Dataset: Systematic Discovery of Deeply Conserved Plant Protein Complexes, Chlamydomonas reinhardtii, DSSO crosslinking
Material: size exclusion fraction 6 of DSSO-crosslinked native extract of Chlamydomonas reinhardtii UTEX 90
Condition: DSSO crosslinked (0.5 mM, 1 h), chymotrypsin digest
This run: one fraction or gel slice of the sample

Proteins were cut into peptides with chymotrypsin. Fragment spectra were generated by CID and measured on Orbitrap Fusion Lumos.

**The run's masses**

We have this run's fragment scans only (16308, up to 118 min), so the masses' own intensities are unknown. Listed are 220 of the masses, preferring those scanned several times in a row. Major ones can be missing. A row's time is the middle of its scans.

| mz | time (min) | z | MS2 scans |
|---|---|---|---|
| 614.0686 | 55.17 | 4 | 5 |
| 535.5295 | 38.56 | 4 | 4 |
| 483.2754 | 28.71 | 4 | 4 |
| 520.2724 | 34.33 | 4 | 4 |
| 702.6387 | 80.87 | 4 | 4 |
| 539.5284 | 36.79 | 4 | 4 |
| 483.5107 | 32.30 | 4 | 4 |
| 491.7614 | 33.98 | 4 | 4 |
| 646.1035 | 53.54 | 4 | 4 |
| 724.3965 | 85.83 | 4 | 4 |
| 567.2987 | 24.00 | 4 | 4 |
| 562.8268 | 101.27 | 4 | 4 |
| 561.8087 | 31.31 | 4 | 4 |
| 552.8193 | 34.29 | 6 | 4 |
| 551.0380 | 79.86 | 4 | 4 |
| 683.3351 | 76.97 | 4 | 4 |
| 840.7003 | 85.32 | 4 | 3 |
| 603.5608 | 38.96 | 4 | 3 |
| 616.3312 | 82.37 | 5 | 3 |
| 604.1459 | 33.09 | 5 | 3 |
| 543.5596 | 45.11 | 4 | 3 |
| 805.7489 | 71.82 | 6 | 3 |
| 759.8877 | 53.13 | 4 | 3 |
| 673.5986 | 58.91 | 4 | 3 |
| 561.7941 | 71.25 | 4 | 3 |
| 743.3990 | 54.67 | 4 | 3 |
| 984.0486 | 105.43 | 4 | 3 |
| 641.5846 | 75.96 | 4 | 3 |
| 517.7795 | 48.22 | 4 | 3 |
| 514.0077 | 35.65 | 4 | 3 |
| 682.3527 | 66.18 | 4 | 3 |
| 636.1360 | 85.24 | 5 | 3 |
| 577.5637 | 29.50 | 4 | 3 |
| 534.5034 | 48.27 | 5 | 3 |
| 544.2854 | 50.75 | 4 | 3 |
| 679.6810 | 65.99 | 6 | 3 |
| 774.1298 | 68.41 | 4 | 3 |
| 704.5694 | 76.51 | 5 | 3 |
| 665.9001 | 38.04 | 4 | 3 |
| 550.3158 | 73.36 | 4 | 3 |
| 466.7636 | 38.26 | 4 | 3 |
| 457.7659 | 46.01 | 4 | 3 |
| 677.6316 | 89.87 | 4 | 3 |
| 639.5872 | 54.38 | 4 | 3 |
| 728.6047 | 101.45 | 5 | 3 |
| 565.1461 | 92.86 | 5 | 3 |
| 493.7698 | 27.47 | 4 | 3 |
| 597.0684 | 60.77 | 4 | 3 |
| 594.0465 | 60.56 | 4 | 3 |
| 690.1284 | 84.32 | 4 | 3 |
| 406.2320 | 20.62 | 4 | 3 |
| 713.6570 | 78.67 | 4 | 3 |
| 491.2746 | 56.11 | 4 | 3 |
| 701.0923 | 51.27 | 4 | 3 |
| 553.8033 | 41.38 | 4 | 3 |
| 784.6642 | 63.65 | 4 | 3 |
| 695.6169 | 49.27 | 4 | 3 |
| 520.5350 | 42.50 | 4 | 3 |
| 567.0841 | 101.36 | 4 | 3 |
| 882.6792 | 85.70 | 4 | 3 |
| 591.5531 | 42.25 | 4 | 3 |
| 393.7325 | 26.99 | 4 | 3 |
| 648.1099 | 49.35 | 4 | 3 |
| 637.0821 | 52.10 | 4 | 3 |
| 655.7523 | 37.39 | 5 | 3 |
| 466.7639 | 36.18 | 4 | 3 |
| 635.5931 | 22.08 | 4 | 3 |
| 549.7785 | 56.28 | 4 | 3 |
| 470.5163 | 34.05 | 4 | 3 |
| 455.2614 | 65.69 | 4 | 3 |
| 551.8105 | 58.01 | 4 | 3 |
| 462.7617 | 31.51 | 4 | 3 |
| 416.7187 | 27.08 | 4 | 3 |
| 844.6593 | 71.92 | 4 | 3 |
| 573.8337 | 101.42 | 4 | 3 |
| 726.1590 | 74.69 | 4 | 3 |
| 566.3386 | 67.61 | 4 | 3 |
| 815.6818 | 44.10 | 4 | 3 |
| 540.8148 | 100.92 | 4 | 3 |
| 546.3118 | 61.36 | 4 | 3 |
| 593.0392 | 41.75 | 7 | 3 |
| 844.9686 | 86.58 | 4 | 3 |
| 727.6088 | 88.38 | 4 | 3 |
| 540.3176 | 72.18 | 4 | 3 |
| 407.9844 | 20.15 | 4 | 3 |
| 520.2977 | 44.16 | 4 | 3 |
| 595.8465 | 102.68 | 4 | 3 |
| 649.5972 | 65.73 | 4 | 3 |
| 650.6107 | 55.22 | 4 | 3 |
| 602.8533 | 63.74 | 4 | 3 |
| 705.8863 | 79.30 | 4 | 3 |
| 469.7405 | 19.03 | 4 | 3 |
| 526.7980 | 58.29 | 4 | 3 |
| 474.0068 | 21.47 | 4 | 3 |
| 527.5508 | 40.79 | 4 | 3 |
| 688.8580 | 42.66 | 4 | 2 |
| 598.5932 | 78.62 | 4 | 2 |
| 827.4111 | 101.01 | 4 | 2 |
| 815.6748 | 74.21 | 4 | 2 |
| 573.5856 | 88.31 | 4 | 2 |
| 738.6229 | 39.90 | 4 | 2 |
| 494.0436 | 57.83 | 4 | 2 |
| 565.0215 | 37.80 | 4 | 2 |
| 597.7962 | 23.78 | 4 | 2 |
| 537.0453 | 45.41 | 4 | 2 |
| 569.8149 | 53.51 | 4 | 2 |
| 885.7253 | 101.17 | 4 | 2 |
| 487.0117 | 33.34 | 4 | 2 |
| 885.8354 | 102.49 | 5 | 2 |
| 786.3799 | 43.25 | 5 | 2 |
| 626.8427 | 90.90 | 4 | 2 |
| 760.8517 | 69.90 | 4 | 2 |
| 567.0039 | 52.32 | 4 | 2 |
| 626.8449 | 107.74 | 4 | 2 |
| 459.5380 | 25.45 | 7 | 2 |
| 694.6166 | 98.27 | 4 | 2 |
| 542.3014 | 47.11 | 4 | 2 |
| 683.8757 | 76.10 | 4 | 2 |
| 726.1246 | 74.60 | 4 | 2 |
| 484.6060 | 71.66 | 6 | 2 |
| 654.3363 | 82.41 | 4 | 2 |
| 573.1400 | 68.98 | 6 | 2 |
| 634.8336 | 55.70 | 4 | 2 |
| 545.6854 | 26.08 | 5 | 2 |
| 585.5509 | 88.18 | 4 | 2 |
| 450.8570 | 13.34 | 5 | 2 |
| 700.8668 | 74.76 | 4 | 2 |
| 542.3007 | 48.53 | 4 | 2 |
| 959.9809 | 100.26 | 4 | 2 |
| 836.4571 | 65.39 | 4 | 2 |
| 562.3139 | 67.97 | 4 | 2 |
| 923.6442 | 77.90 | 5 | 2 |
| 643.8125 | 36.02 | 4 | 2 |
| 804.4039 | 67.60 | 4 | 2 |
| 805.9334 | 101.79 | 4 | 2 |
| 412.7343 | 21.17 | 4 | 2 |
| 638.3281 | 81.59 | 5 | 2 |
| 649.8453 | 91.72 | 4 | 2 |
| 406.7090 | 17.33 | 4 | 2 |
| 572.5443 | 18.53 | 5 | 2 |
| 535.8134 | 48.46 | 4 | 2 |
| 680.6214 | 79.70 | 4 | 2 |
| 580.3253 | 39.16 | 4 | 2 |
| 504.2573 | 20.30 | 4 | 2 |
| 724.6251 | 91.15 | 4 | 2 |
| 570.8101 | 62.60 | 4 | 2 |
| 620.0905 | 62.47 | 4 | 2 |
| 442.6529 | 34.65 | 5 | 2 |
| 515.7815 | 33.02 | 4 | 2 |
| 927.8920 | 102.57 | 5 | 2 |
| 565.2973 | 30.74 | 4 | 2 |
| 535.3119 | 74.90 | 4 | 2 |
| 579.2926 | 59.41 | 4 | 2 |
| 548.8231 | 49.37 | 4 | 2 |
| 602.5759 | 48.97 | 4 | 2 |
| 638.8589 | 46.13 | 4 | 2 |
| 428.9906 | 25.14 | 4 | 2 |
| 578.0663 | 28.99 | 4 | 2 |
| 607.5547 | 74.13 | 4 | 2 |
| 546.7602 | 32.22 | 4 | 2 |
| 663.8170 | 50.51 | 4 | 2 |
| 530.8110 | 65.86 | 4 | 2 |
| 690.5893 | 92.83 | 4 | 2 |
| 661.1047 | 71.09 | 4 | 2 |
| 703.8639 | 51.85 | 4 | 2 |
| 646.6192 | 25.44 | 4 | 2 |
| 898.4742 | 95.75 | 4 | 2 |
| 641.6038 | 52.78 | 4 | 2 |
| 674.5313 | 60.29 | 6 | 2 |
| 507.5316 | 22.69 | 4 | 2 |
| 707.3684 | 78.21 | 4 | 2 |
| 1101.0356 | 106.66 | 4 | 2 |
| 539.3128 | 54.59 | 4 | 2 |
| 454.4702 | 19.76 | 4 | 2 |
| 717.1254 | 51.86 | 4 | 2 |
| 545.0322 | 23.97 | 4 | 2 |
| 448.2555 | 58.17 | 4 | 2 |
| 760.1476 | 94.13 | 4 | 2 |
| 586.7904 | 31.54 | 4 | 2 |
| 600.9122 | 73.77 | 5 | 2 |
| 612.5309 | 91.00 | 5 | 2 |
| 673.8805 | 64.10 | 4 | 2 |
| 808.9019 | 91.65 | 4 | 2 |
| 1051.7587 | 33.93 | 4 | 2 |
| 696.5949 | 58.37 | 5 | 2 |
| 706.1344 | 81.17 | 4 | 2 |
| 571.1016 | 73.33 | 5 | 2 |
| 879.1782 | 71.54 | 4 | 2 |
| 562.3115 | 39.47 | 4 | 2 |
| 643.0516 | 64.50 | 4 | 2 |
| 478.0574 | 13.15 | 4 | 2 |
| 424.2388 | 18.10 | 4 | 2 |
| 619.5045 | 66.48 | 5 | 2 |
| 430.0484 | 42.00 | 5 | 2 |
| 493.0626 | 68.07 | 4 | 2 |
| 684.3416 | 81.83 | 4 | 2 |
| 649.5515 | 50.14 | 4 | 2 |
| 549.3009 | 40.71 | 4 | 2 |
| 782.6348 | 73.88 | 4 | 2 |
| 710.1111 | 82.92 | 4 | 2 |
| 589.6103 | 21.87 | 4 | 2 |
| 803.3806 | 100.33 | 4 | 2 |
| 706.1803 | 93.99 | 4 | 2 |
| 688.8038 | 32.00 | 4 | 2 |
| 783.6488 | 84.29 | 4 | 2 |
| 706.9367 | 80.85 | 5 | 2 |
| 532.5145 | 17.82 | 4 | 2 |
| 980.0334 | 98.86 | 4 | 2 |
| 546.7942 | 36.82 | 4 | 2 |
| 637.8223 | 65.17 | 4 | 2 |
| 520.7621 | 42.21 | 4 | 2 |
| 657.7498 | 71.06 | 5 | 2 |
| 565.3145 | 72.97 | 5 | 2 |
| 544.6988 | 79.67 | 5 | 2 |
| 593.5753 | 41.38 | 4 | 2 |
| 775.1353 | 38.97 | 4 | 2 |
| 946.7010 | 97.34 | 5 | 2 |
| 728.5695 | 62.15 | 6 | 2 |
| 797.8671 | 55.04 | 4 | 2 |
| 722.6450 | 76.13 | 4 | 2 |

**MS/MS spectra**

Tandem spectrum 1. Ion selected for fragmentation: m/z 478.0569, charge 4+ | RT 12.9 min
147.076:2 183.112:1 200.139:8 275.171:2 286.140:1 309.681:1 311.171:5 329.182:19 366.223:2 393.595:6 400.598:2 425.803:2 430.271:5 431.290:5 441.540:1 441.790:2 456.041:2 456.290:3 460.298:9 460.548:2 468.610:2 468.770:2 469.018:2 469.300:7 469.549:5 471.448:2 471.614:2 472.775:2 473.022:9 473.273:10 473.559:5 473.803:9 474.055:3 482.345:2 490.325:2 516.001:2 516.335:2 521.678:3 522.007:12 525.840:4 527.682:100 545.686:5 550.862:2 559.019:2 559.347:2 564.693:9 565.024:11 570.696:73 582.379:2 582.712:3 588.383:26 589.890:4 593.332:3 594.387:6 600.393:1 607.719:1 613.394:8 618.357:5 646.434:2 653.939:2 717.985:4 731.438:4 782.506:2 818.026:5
Fragment annotation: y1 at 147.08, b2-NH3 at 183.11, b2 at 200.14, y2 at 275.17, y5^2 at 309.68, b3-H2O at 311.17, b3 at 329.18, y6^2 at 366.22, b10^3 at 393.60, y10^3 at 400.60, y7^2 at 430.27, b11^3 at 431.29, b12^3 at 460.30, precursor-H2O^4 at 473.56, precursor-NH3^4 at 473.80, precursor-NH3^4 isotope at 474.06, b9^2 at 525.84, y13^3 at 527.68, b14^3 at 545.69, y9^2 at 550.86, y14^3 at 570.70, b15^3 at 588.38, b10^2 at 589.89, y10^2 at 600.39, y15^3 at 613.39, y5 at 618.36, b11^2 at 646.43, y6 at 731.44, y13-NH3^2 at 782.51, b14^2 at 818.03
Suggested sequence: AKEPRKVIKKISQKKQ
ID confidence: high, 99%
From: 60S ribosomal protein L27 (CHLRE_17g701650v5, A8IQC1)

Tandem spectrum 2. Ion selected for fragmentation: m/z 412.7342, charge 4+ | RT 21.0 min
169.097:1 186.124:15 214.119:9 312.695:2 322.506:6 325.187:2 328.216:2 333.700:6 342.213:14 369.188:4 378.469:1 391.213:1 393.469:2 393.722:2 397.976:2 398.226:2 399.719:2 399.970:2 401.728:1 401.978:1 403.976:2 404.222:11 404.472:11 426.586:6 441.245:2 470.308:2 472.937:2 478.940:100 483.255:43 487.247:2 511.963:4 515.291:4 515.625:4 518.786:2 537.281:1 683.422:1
Fragment annotation: a2 at 186.12, b2 at 214.12, y10^3 at 322.51, b6-NH3^2 at 333.70, b6^2 at 342.21, y8^2 at 391.21, y13^3 at 441.25, int. LRVT at 470.31, y14^3 at 478.94, y10^2 at 483.26, y15^3 at 511.96, b6 at 683.42
Suggested sequence: NVLRVTPSGSSAKKGF
ID confidence: fairly high, 90%
From: Small ribosomal subunit protein uS17 N-terminal domain-containing protein (CHLRE_12g514500v5, A8JHC3)

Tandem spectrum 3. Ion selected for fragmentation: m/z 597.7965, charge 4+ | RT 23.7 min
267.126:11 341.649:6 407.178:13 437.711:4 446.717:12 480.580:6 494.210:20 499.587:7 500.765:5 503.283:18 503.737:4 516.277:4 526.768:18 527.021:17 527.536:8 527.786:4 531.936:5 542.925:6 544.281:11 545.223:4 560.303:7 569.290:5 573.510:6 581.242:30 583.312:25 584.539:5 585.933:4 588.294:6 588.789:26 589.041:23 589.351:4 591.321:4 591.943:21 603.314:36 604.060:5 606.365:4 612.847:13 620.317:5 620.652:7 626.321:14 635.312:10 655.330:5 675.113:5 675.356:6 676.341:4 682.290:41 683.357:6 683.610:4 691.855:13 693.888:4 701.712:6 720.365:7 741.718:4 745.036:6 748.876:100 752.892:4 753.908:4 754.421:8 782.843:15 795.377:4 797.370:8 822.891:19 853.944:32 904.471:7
Fragment annotation: y7^2 at 341.65, y4 at 407.18, y9-H2O^2 at 437.71, y9^2 at 446.72, b14^3 at 480.58, y5 at 494.21, b15^3 at 499.59, y11^2 at 503.74, b16^3 at 531.94, y6 at 581.24, b18^3 at 603.31, b12^2 at 635.31, y7 at 682.29, b13^2 at 691.86, b14^2 at 720.37, b23^3 at 745.04, b15^2 at 748.88, y8 at 795.38, b17^2 at 853.94, b18^2 at 904.47
Suggested sequence: DAAQRQKAEEAAIGGPITSSGGHH
ID confidence: fairly high, 90%
From: Uncharacterized protein (CHLRE_03g206450v5, A0A2K3DYZ8)

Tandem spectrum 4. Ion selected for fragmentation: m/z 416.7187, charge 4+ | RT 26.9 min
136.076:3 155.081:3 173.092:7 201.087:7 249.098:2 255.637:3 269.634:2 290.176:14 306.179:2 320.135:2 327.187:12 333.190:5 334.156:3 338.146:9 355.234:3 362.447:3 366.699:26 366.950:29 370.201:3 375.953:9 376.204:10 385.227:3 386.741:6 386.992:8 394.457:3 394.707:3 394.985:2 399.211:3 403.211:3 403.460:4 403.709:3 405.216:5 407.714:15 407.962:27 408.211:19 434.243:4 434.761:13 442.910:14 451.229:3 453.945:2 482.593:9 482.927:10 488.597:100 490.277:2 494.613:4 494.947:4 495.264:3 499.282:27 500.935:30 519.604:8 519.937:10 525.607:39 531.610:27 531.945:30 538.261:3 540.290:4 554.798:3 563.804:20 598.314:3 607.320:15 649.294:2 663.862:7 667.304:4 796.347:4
Fragment annotation: Imm-Y at 136.08, a2 at 173.09, b2 at 201.09, b5^2 at 269.63, y6^3 at 290.18, b3-H2O at 320.14, y7^3 at 333.19, b6^2 at 334.16, b3 at 338.15, y11^4 at 366.70, y11^4 isotope at 366.95, y8^3 at 376.20, y5^2 at 385.23, y9^3 at 405.22, y6^2 at 434.76, y10^3 at 442.91, b4 at 451.23, y11^3 at 488.60, y7-H2O^2 at 490.28, y7^2 at 499.28, y12^3 at 531.61, y12^3 isotope at 531.95, b5 at 538.26, y8-H2O^2 at 554.80, y8^2 at 563.80, y9-H2O^2 at 598.31, y9^2 at 607.32, b6-H2O at 649.29, y10^2 at 663.86, b6 at 667.30, b7 at 796.35
Suggested sequence: AEHLSEEVKRRFY
ID confidence: high, 99%
From: Uncharacterized protein (CHLRE_10g417700v5, A8ID84)

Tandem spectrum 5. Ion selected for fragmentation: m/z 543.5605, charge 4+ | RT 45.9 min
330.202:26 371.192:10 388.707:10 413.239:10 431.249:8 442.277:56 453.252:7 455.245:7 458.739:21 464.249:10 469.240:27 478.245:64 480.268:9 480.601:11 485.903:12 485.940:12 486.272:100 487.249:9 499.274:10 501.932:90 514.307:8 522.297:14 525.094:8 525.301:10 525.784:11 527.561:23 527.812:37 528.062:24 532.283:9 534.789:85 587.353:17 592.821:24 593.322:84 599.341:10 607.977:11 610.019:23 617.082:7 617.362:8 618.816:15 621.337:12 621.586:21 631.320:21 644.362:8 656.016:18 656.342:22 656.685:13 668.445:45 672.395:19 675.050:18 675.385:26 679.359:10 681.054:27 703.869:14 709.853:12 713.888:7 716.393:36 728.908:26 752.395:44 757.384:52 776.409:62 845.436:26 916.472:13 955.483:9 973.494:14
Fragment annotation: y4-H2O at 486.27, y4-NH3 at 487.25, y14^3 at 501.93, precursor-CH4SO^4 at 527.56, precursor-CH4SO^4 isotope at 527.81, precursor-CH4SO^4 2nd isotope at 528.06, y5 at 617.36, y11^2 at 618.82, b7 at 668.45, y13^2 at 703.87, b15^2 at 713.89, y14^2 at 752.40
Suggested sequence: GAIKKAVPGLSAM[Oxidation]ADKLSREL
ID confidence: fairly high, 90%
From: Uncharacterized protein (CHLRE_09g415550v5, A8J4Z4)

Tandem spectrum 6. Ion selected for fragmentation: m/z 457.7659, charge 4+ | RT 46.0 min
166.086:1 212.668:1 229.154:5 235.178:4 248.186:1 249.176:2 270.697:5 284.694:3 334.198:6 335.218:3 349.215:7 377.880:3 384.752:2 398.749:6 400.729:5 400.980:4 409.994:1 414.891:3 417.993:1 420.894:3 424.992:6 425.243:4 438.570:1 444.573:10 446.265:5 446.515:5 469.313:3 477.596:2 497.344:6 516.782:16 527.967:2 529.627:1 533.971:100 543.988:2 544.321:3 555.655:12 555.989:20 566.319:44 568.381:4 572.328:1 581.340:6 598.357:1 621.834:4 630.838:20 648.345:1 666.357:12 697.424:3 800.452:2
Fragment annotation: y2 at 229.15, b5^2 at 249.18, b6^2 at 284.69, y7^2 at 334.20, b7^2 at 349.22, y11^3 at 377.88, b8^2 at 398.75, y12^3 at 420.89, y13^3 at 444.57, y14^3 at 477.60, b5 at 497.34, y10^2 at 516.78, y16^3 at 529.63, b16^3 at 533.97, y11^2 at 566.32, b6 at 568.38, y17^3 at 572.33, b11^2 at 581.34, y12-H2O^2 at 621.83, y12^2 at 630.84, y13^2 at 666.36, b7 at 697.42, b16^2 at 800.45
Suggested sequence: IKGVVAEVIHDPGRGAPL
ID confidence: high, 99%
From: Uncharacterized protein (CHLRE_12g535851v5, A0A2K3D552)

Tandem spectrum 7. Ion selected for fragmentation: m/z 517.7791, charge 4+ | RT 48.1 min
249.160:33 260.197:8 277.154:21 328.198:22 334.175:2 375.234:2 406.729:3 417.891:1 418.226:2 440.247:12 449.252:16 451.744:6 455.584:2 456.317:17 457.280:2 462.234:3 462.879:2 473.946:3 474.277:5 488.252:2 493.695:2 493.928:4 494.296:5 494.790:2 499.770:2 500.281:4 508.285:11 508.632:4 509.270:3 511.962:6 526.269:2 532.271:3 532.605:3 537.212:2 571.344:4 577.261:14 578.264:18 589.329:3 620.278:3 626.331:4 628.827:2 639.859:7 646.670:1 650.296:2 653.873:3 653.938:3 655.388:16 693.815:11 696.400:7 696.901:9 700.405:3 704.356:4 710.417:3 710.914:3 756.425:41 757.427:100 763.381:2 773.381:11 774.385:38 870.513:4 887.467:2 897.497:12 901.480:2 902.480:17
Fragment annotation: y3 at 375.23, b7^2 at 406.73, b11^3 at 417.89, b11^3 isotope at 418.23, b12^3 at 455.58, y4-NH3 at 457.28, b13^3 at 493.93, b14^3 at 532.27, b14^3 isotope at 532.61, y5 at 589.33, b11^2 at 626.33, y11^2 at 628.83, y6 at 704.36
Suggested sequence: KGGLRYHPQVDLDDVRSL
ID confidence: fairly high, 90%
From: Glutamate dehydrogenase (CHLRE_05g232150v5, A0A2K3DS23)

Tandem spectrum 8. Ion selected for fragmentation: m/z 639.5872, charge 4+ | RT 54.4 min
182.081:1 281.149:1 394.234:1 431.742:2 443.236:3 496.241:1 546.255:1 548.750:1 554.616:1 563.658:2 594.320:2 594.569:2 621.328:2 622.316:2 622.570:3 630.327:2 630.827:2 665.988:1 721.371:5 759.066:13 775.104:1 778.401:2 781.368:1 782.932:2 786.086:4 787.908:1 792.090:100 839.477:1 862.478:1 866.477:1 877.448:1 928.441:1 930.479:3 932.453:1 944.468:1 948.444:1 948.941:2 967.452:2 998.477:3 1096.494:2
Fragment annotation: y1 at 182.08, y2 at 281.15, y3 at 394.23, b9^2 at 496.24, b15^3 at 554.62, b20^3 at 721.37, b21^3 at 759.07, y14^2 at 782.93, b14^2 at 787.91, b22^3 at 792.09, y15^2 at 839.48, b17^2 at 932.45
Suggested sequence: TEM[Oxidation]KESGVIVEKNLSDSKVALVY
ID confidence: fairly high, 90%
From: ATP synthase subunit beta, chloroplastic (atpB, P06541)

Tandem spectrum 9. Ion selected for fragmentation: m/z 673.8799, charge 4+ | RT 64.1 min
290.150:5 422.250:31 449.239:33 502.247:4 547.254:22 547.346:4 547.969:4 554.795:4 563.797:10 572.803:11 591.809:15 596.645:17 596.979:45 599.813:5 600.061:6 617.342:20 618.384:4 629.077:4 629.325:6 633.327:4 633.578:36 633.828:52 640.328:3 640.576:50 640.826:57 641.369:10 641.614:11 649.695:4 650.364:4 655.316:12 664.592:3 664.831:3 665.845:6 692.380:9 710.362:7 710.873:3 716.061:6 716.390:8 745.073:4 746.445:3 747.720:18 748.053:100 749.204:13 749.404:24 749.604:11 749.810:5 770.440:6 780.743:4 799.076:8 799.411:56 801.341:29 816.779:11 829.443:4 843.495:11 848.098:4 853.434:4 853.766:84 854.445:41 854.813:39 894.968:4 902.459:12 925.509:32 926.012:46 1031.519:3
Fragment annotation: y9^2 at 422.25, y5 at 547.35, b17^3 at 617.34, y6 at 618.38, b18^3 at 649.70, b20^3 at 692.38, b21^3 at 716.06, b21^3 isotope at 716.39, b22^3 at 745.07, y8 at 746.45, b24^3 at 816.78, y9 at 843.50, b17^2 at 925.51, b17^2 isotope at 926.01
Suggested sequence: IDIRAIREKEASGVPDVPGAASSKLL
ID confidence: fairly high, 90%
From: Calcium sensing receptor (CaS, Q75T33)

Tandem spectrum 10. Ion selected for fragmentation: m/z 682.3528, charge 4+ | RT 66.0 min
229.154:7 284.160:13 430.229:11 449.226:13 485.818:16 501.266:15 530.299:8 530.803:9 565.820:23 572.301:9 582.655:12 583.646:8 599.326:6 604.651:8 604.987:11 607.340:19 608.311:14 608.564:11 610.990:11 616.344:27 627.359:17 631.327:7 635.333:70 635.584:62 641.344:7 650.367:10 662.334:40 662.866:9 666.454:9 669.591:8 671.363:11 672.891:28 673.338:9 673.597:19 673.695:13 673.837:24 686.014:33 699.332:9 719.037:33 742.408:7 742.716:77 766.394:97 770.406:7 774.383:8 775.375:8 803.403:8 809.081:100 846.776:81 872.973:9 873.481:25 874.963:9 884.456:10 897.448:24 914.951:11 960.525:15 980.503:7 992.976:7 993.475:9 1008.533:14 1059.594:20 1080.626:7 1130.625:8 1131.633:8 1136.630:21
Fragment annotation: b3-H2O at 284.16, b4 at 430.23, y7^2 at 449.23, b5 at 501.27, b6 at 572.30, y22^4 at 635.33, y22^4 isotope at 635.58, y16^3 at 662.33, y11^2 at 662.87, b19^3 at 686.01, y18^3 at 719.04, b8 at 742.41, y19^3 at 742.72, y20^3 at 766.39, y21^3 at 809.08, y22^3 at 846.78, y7 at 897.45, y15^2 at 914.95
Suggested sequence: STLQAAVARNM[Oxidation]NESLKVPEFRVSY
ID confidence: fairly high, 90%
From: Dihydrolipoamide acetyltransferase component of pyruvate dehydrogenase complex (CHLRE_03g158900v5, A0A2K3DW88)

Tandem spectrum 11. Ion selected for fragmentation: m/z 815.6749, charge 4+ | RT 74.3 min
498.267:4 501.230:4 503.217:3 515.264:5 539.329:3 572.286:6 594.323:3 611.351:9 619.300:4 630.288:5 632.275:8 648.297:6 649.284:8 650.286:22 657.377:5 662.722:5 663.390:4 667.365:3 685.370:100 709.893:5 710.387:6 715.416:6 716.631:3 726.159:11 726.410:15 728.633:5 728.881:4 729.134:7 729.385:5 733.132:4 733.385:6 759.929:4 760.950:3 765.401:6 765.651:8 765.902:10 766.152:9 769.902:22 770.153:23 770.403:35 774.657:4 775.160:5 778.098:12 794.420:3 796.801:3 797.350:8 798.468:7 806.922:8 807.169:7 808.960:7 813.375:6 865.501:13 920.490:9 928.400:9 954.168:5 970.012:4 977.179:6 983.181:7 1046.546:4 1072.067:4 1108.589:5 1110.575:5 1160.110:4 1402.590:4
Fragment annotation: y4 at 501.23, b12^2 at 539.33, b21^3 at 662.72, b7-NH3 at 663.39, b15^2 at 709.89, b23^3 at 715.42, b25^3 at 778.10, b17^2 at 808.96, y7 at 813.38, b18^2 at 865.50, b29^3 at 920.49, y8 at 928.40, b30^3 at 954.17, b31^3 at 983.18, y14 at 1402.59
Suggested sequence: KVGAPARVGAVAPEDVVIKAGGTGMDPSQTSFF
ID confidence: fairly high, 90%
From: 60S acidic ribosomal protein P0 (CHLRE_12g520500v5, A8J5Z0)

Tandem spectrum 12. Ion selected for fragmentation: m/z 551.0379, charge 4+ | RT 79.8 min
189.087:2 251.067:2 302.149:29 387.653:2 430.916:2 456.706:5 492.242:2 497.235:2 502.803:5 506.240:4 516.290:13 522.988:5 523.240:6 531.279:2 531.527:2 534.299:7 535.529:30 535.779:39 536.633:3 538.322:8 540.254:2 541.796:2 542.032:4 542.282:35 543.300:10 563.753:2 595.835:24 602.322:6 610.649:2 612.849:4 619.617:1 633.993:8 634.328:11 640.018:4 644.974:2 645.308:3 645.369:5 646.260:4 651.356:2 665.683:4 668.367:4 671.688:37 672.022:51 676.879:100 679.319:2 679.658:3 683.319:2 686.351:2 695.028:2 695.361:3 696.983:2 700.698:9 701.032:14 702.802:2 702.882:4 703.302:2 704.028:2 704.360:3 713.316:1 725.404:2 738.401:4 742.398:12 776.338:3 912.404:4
Fragment annotation: b2 at 189.09, b9^2 at 456.71, b10-H2O^2 at 497.24, y9^2 at 502.80, b10^2 at 506.24, y10^2 at 538.32, b11^2 at 563.75, y11^2 at 595.84, y18^3 at 633.99, y18^3 isotope at 634.33, y12^2 at 645.37, y19^3 at 671.69, y19^3 isotope at 672.02, y20^3 at 700.70, y20^3 isotope at 701.03, y13^2 at 702.88, y14^2 at 738.40, b9 at 912.40
Suggested sequence: TSLAHSEADVDATIAAARRVF
ID confidence: fairly high, 90%
From: Glutamate-1-semialdehyde 2,1-aminomutase, chloroplastic (GSA, Q39566)

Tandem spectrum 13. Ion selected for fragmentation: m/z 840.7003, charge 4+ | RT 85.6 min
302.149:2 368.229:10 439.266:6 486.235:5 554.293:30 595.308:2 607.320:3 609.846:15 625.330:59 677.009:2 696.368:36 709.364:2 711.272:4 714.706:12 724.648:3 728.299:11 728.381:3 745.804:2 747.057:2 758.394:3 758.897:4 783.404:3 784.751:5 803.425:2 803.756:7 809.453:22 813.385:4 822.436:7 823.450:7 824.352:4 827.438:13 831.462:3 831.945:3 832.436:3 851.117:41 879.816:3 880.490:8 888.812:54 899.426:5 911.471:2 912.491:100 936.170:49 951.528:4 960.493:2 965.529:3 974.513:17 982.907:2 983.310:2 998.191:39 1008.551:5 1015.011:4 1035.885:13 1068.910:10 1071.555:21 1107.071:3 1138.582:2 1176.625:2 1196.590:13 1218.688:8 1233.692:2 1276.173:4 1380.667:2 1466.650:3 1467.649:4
Fragment annotation: y3 at 368.23, y4 at 439.27, y5 at 554.29, y6-H2O at 607.32, y13^2 at 609.85, y6 at 625.33, b18^3 at 677.01, y7 at 696.37, b19^3 at 714.71, b20^3 at 747.06, b21^3 at 784.75, b22^3 at 803.76, y8 at 809.45, b23^3 at 827.44, b24^3 at 851.12, y9 at 880.49, b25^3 at 888.81, b26^3 at 912.49, b27^3 at 936.17, y10 at 951.53, b28^3 at 974.51, b29^3 at 998.19, y11 at 1008.55, b18^2 at 1015.01, b30^3 at 1035.89, b31^3 at 1068.91, b19^2 at 1071.56, b21^2 at 1176.63, y13 at 1218.69, b24^2 at 1276.17
Suggested sequence: TSENKDKEIERIQTVEGALPIGAAIAADAIVH
ID confidence: fairly high, 90%
From: Uncharacterized protein (CHLRE_13g573400v5, A8HSV0)

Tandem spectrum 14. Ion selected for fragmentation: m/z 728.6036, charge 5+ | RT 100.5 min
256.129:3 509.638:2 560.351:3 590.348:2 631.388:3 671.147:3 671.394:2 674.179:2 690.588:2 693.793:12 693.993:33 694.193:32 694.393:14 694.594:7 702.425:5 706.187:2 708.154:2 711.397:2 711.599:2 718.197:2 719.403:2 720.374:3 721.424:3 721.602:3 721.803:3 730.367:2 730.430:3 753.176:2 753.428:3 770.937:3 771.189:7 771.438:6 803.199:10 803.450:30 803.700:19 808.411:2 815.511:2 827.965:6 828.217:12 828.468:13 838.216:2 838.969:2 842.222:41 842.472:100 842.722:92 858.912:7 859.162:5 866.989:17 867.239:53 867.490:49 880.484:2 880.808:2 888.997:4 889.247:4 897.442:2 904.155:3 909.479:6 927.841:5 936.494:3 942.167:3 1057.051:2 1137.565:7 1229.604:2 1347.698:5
Fragment annotation: b3-H2O at 256.13, y15^3 at 509.64, y5 at 560.35, y17^3 at 590.35, y6 at 631.39, y13^2 at 671.39, y33^5 at 693.79, y33^5 isotope at 693.99, y33^5 2nd isotope at 694.19, y33^5 3rd isotope at 694.39, y7 at 702.43, y8 at 815.51, y16^2 at 828.47, b27^3 at 942.17, b20^2 at 1057.05
Suggested sequence: SSVGVEAEAEKVNKLISELEGKNLAEVIAAGRSKL
ID confidence: fairly high, 90%
From: Uncharacterized protein (CHLRE_02g143050v5, A8J0R4)

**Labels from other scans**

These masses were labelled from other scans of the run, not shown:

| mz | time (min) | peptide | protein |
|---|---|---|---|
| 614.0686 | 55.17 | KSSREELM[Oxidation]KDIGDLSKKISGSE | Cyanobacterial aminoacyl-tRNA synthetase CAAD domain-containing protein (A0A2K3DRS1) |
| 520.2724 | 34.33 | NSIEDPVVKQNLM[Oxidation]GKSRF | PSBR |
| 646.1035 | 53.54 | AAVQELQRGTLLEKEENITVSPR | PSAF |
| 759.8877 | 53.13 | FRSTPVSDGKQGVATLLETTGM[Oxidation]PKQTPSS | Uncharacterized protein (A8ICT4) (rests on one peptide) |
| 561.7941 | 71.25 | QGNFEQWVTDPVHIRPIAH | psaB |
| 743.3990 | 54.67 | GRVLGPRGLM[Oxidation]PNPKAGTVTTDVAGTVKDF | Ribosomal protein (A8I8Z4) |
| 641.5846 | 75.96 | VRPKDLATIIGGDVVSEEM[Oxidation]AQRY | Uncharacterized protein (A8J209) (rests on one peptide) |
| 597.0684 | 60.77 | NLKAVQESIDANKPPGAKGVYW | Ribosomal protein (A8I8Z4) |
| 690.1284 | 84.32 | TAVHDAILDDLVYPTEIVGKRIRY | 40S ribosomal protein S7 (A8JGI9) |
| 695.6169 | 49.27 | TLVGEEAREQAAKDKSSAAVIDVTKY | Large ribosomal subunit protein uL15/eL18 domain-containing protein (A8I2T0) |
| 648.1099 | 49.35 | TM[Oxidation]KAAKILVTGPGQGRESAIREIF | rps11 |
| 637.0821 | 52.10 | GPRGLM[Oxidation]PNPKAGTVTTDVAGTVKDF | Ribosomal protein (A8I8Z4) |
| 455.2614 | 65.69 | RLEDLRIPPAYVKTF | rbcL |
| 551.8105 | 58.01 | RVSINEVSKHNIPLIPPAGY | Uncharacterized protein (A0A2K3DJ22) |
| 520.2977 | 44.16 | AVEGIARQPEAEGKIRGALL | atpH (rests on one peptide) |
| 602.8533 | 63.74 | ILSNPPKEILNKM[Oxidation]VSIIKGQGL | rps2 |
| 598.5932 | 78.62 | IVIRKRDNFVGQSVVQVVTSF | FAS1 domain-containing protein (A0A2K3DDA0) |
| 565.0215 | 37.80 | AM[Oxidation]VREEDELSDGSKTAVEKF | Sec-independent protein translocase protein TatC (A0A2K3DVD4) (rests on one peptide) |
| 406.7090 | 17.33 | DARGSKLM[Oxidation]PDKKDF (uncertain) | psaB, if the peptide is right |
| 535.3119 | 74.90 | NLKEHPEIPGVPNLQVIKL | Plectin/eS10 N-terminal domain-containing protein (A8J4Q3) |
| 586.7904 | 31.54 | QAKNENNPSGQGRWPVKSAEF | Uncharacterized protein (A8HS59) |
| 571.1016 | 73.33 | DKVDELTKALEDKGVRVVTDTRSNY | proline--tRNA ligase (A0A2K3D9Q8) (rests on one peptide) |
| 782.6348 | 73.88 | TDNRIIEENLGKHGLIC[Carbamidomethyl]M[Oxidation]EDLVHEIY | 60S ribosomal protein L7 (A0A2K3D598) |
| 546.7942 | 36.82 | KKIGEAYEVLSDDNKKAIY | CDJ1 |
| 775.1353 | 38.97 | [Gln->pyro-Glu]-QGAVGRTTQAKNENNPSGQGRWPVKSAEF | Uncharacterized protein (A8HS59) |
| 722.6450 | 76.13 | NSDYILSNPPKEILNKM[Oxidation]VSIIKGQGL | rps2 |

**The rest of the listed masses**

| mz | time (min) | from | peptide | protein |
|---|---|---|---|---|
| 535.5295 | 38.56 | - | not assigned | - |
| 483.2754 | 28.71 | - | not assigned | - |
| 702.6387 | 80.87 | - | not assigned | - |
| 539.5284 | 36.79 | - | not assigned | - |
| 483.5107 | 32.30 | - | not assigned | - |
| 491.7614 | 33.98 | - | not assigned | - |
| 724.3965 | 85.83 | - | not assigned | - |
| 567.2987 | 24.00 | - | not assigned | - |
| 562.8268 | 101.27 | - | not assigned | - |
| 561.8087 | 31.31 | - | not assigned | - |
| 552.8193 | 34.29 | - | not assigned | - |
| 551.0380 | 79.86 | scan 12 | TSLAHSEADVDATIAAARRVF | GSA |
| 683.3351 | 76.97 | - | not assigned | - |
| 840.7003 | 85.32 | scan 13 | TSENKDKEIERIQTVEGALPIGAAIAADAIVH | Uncharacterized protein (A8HSV0) |
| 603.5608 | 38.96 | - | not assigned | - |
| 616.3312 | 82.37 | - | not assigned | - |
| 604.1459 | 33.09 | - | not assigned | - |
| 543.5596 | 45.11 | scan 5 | GAIKKAVPGLSAM[Oxidation]ADKLSREL | Uncharacterized protein (A8J4Z4) |
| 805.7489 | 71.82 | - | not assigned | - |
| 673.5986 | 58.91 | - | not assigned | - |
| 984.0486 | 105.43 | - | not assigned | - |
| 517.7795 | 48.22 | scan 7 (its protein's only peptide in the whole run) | KGGLRYHPQVDLDDVRSL | Glutamate dehydrogenase (A0A2K3DS23) (rests on one peptide) |
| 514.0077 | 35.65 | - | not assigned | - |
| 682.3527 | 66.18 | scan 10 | STLQAAVARNM[Oxidation]NESLKVPEFRVSY | Dihydrolipoamide acetyltransferase component of pyruvate dehydrogenase complex (A0A2K3DW88) |
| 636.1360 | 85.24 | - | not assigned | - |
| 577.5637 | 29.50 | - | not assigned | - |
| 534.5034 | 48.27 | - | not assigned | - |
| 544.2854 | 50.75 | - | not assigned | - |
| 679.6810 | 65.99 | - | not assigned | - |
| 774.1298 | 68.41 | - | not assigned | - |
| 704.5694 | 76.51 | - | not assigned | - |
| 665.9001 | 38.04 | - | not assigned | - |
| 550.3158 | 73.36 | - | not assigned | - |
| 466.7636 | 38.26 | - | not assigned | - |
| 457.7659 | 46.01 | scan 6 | IKGVVAEVIHDPGRGAPL | Uncharacterized protein (A0A2K3D552) |
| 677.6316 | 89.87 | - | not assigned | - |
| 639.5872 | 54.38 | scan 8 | TEM[Oxidation]KESGVIVEKNLSDSKVALVY | atpB |
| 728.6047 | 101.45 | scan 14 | SSVGVEAEAEKVNKLISELEGKNLAEVIAAGRSKL | Uncharacterized protein (A8J0R4) |
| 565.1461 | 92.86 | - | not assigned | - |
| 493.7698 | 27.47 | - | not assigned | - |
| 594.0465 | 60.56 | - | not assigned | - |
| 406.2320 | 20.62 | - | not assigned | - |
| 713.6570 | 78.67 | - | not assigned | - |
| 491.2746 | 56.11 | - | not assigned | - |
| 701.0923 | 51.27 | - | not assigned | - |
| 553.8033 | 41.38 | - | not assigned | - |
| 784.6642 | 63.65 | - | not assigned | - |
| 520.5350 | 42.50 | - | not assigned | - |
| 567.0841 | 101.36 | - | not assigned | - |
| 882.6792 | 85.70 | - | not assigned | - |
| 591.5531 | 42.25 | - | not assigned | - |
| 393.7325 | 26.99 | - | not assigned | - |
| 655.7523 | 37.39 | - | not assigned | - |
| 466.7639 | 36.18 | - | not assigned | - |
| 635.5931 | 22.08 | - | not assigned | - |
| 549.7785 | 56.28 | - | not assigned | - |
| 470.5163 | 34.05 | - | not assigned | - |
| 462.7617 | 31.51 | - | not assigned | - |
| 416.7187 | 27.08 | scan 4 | AEHLSEEVKRRFY | Uncharacterized protein (A8ID84) |
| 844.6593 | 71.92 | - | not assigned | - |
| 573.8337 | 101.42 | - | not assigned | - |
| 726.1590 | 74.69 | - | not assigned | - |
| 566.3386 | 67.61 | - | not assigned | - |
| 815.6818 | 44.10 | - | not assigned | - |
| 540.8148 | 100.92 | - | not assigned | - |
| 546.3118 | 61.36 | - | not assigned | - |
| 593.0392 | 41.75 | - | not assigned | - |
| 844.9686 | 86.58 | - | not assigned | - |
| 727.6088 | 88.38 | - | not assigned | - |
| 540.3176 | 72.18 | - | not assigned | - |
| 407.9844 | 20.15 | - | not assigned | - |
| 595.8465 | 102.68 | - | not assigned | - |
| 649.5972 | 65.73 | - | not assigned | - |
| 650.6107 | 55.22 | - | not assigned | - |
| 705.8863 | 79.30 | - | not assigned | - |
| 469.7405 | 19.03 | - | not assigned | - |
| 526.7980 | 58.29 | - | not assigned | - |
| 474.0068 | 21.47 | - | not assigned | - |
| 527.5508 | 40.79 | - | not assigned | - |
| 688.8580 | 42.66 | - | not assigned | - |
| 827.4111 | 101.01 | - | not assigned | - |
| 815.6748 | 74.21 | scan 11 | KVGAPARVGAVAPEDVVIKAGGTGMDPSQTSFF | 60S acidic ribosomal protein P0 (A8J5Z0) |
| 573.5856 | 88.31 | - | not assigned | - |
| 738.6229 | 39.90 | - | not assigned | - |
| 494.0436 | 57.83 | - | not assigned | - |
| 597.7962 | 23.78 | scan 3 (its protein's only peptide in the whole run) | DAAQRQKAEEAAIGGPITSSGGHH | Uncharacterized protein (A0A2K3DYZ8) (rests on one peptide) |
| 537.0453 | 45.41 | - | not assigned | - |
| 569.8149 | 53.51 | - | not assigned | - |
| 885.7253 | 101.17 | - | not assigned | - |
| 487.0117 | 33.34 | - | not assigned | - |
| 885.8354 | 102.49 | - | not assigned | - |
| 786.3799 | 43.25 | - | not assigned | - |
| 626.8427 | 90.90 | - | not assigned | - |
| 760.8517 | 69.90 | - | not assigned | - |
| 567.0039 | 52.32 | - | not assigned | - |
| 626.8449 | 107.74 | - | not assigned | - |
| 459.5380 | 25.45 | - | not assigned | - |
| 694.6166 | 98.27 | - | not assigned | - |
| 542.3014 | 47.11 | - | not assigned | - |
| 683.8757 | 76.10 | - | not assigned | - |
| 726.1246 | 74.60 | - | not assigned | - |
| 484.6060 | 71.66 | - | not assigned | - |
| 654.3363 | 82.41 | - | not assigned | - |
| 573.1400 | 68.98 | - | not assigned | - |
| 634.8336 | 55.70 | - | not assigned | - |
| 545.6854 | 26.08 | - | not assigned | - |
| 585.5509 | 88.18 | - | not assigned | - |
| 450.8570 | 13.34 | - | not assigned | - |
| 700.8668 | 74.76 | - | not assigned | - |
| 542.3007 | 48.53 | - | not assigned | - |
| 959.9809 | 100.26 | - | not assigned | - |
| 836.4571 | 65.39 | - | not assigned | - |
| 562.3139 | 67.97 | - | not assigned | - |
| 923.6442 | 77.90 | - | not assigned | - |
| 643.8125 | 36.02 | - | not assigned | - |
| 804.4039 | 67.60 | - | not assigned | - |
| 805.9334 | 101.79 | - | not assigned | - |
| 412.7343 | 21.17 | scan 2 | NVLRVTPSGSSAKKGF | Small ribosomal subunit protein uS17 N-terminal domain-containing protein (A8JHC3) |
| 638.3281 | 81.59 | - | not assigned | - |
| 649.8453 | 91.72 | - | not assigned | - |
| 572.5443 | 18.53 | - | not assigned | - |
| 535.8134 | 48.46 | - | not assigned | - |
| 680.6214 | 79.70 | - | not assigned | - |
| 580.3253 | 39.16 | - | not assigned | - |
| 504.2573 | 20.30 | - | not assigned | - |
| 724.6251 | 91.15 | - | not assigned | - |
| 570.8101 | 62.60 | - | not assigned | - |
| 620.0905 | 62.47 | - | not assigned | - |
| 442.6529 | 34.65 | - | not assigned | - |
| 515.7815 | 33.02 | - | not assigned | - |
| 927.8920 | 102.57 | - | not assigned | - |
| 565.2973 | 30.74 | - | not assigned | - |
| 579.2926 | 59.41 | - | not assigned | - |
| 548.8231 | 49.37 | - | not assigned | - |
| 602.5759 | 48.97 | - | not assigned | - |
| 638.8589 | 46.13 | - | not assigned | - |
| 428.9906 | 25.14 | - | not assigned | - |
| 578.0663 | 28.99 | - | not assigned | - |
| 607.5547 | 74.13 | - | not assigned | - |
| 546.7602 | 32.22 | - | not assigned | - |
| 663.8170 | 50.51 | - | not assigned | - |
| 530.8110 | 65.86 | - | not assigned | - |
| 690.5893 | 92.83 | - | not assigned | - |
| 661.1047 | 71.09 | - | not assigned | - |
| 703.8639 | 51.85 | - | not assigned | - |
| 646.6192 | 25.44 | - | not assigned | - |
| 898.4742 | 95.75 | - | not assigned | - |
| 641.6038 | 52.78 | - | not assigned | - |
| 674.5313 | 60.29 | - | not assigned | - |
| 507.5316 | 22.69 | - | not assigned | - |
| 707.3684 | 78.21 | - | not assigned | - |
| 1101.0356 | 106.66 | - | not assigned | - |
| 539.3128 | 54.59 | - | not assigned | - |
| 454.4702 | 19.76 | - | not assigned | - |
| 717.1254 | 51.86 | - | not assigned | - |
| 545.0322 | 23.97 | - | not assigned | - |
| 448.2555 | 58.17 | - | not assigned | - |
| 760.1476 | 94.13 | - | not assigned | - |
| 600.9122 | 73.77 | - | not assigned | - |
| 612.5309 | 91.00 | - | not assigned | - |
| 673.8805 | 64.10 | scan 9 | IDIRAIREKEASGVPDVPGAASSKLL | CaS |
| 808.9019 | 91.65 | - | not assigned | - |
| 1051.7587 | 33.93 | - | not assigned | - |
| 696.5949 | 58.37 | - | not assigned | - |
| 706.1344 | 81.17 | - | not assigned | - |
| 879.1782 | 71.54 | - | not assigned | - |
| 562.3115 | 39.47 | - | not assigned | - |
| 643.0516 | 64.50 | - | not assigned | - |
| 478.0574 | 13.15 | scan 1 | AKEPRKVIKKISQKKQ | 60S ribosomal protein L27 (A8IQC1) |
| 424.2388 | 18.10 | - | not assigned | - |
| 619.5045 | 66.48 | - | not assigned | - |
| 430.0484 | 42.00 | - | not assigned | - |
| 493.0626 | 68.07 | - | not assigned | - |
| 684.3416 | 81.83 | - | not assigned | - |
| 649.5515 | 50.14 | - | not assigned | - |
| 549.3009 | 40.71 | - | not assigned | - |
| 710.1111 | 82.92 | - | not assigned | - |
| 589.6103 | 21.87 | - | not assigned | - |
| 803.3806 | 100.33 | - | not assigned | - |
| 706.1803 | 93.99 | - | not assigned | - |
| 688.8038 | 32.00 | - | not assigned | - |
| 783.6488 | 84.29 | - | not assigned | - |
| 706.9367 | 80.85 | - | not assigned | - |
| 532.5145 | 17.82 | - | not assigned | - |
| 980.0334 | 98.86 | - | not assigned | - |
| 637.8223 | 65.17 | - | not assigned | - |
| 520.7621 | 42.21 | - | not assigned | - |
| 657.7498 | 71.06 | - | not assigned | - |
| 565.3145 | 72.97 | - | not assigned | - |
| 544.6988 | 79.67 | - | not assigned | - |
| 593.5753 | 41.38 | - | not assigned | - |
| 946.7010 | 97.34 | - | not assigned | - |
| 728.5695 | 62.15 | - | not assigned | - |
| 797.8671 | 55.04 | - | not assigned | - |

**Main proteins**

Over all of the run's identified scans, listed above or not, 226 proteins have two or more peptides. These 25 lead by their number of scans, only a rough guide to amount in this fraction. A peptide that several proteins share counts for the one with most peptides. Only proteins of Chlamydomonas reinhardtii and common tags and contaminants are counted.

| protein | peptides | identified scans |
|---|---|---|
| ATP synthase subunit alpha (atpA, Q96550) | 22 | 31 |
| Small ribosomal subunit protein uS2c (rps2, A0A218N8X3) | 17 | 28 |
| Uncharacterized protein (CHLRE_10g417700v5, A8ID84) | 15 | 24 |
| Small ribosomal subunit protein uS3c (rps3, Q08365) | 16 | 21 |
| Large ribosomal subunit protein uL4 C-terminal domain-containing protein (CHLRE_09g397697v5, A8J0I0) | 14 | 21 |
| ATP synthase subunit alpha, chloroplastic (atpA, P26526) | 14 | 17 |
| 60S acidic ribosomal protein P0 (CHLRE_12g520500v5, A8J5Z0) | 9 | 16 |
| ATP synthase subunit beta, mitochondrial (ATP2, P38482) | 11 | 15 |
| Fe-assimilating protein 1 (h43, Q9LD42) | 9 | 14 |
| Large ribosomal subunit protein uL1 (RPL10A, Q9SW75) | 8 | 14 |
| Uncharacterized protein (CHLRE_02g143050v5, A8J0R4) | 6 | 14 |
| FAS1 domain-containing protein (CHLRE_09g394200v5, A0A2K3DDA0) | 8 | 13 |
| Ribosomal protein L15 (CHLRE_02g091100v5, A0A2K3E189) | 8 | 13 |
| Oxygen-evolving enhancer protein 2, chloroplastic (PSBP, P11471) | 7 | 13 |
| Elongation factor Tu, chloroplastic (CHLRE_12g498600v5, A0A2K3D3E1) | 7 | 13 |
| Photosystem I P700 chlorophyll a apoprotein A2 (psaB, P09144) | 10 | 12 |
| Ribulose bisphosphate carboxylase large chain (rbcL, P00877) | 7 | 12 |
| Ribosomal protein (CHLRE_02g088900v5, A8I8Z4) | 7 | 11 |
| Photosystem I iron-sulfur center (psaC, Q00914) | 6 | 11 |
| Uncharacterized protein (CHLRE_13g568900v5, A8HS59) | 6 | 11 |
| 40S ribosomal protein S7 (CHLRE_12g498900v5, A8JGI9) | 5 | 11 |
| Photosystem I reaction center subunit VI, chloroplastic (PSAH, P13352) | 4 | 11 |
| Large ribosomal subunit protein uL2c (rpl2, Q8HTL2) | 8 | 10 |
| ATP syntase-associated protein ASA1 (Asa1, Q85KI7) | 8 | 10 |
| 60S ribosomal protein L13 (CHLRE_14g630100v5, A8IUV7) | 8 | 10 |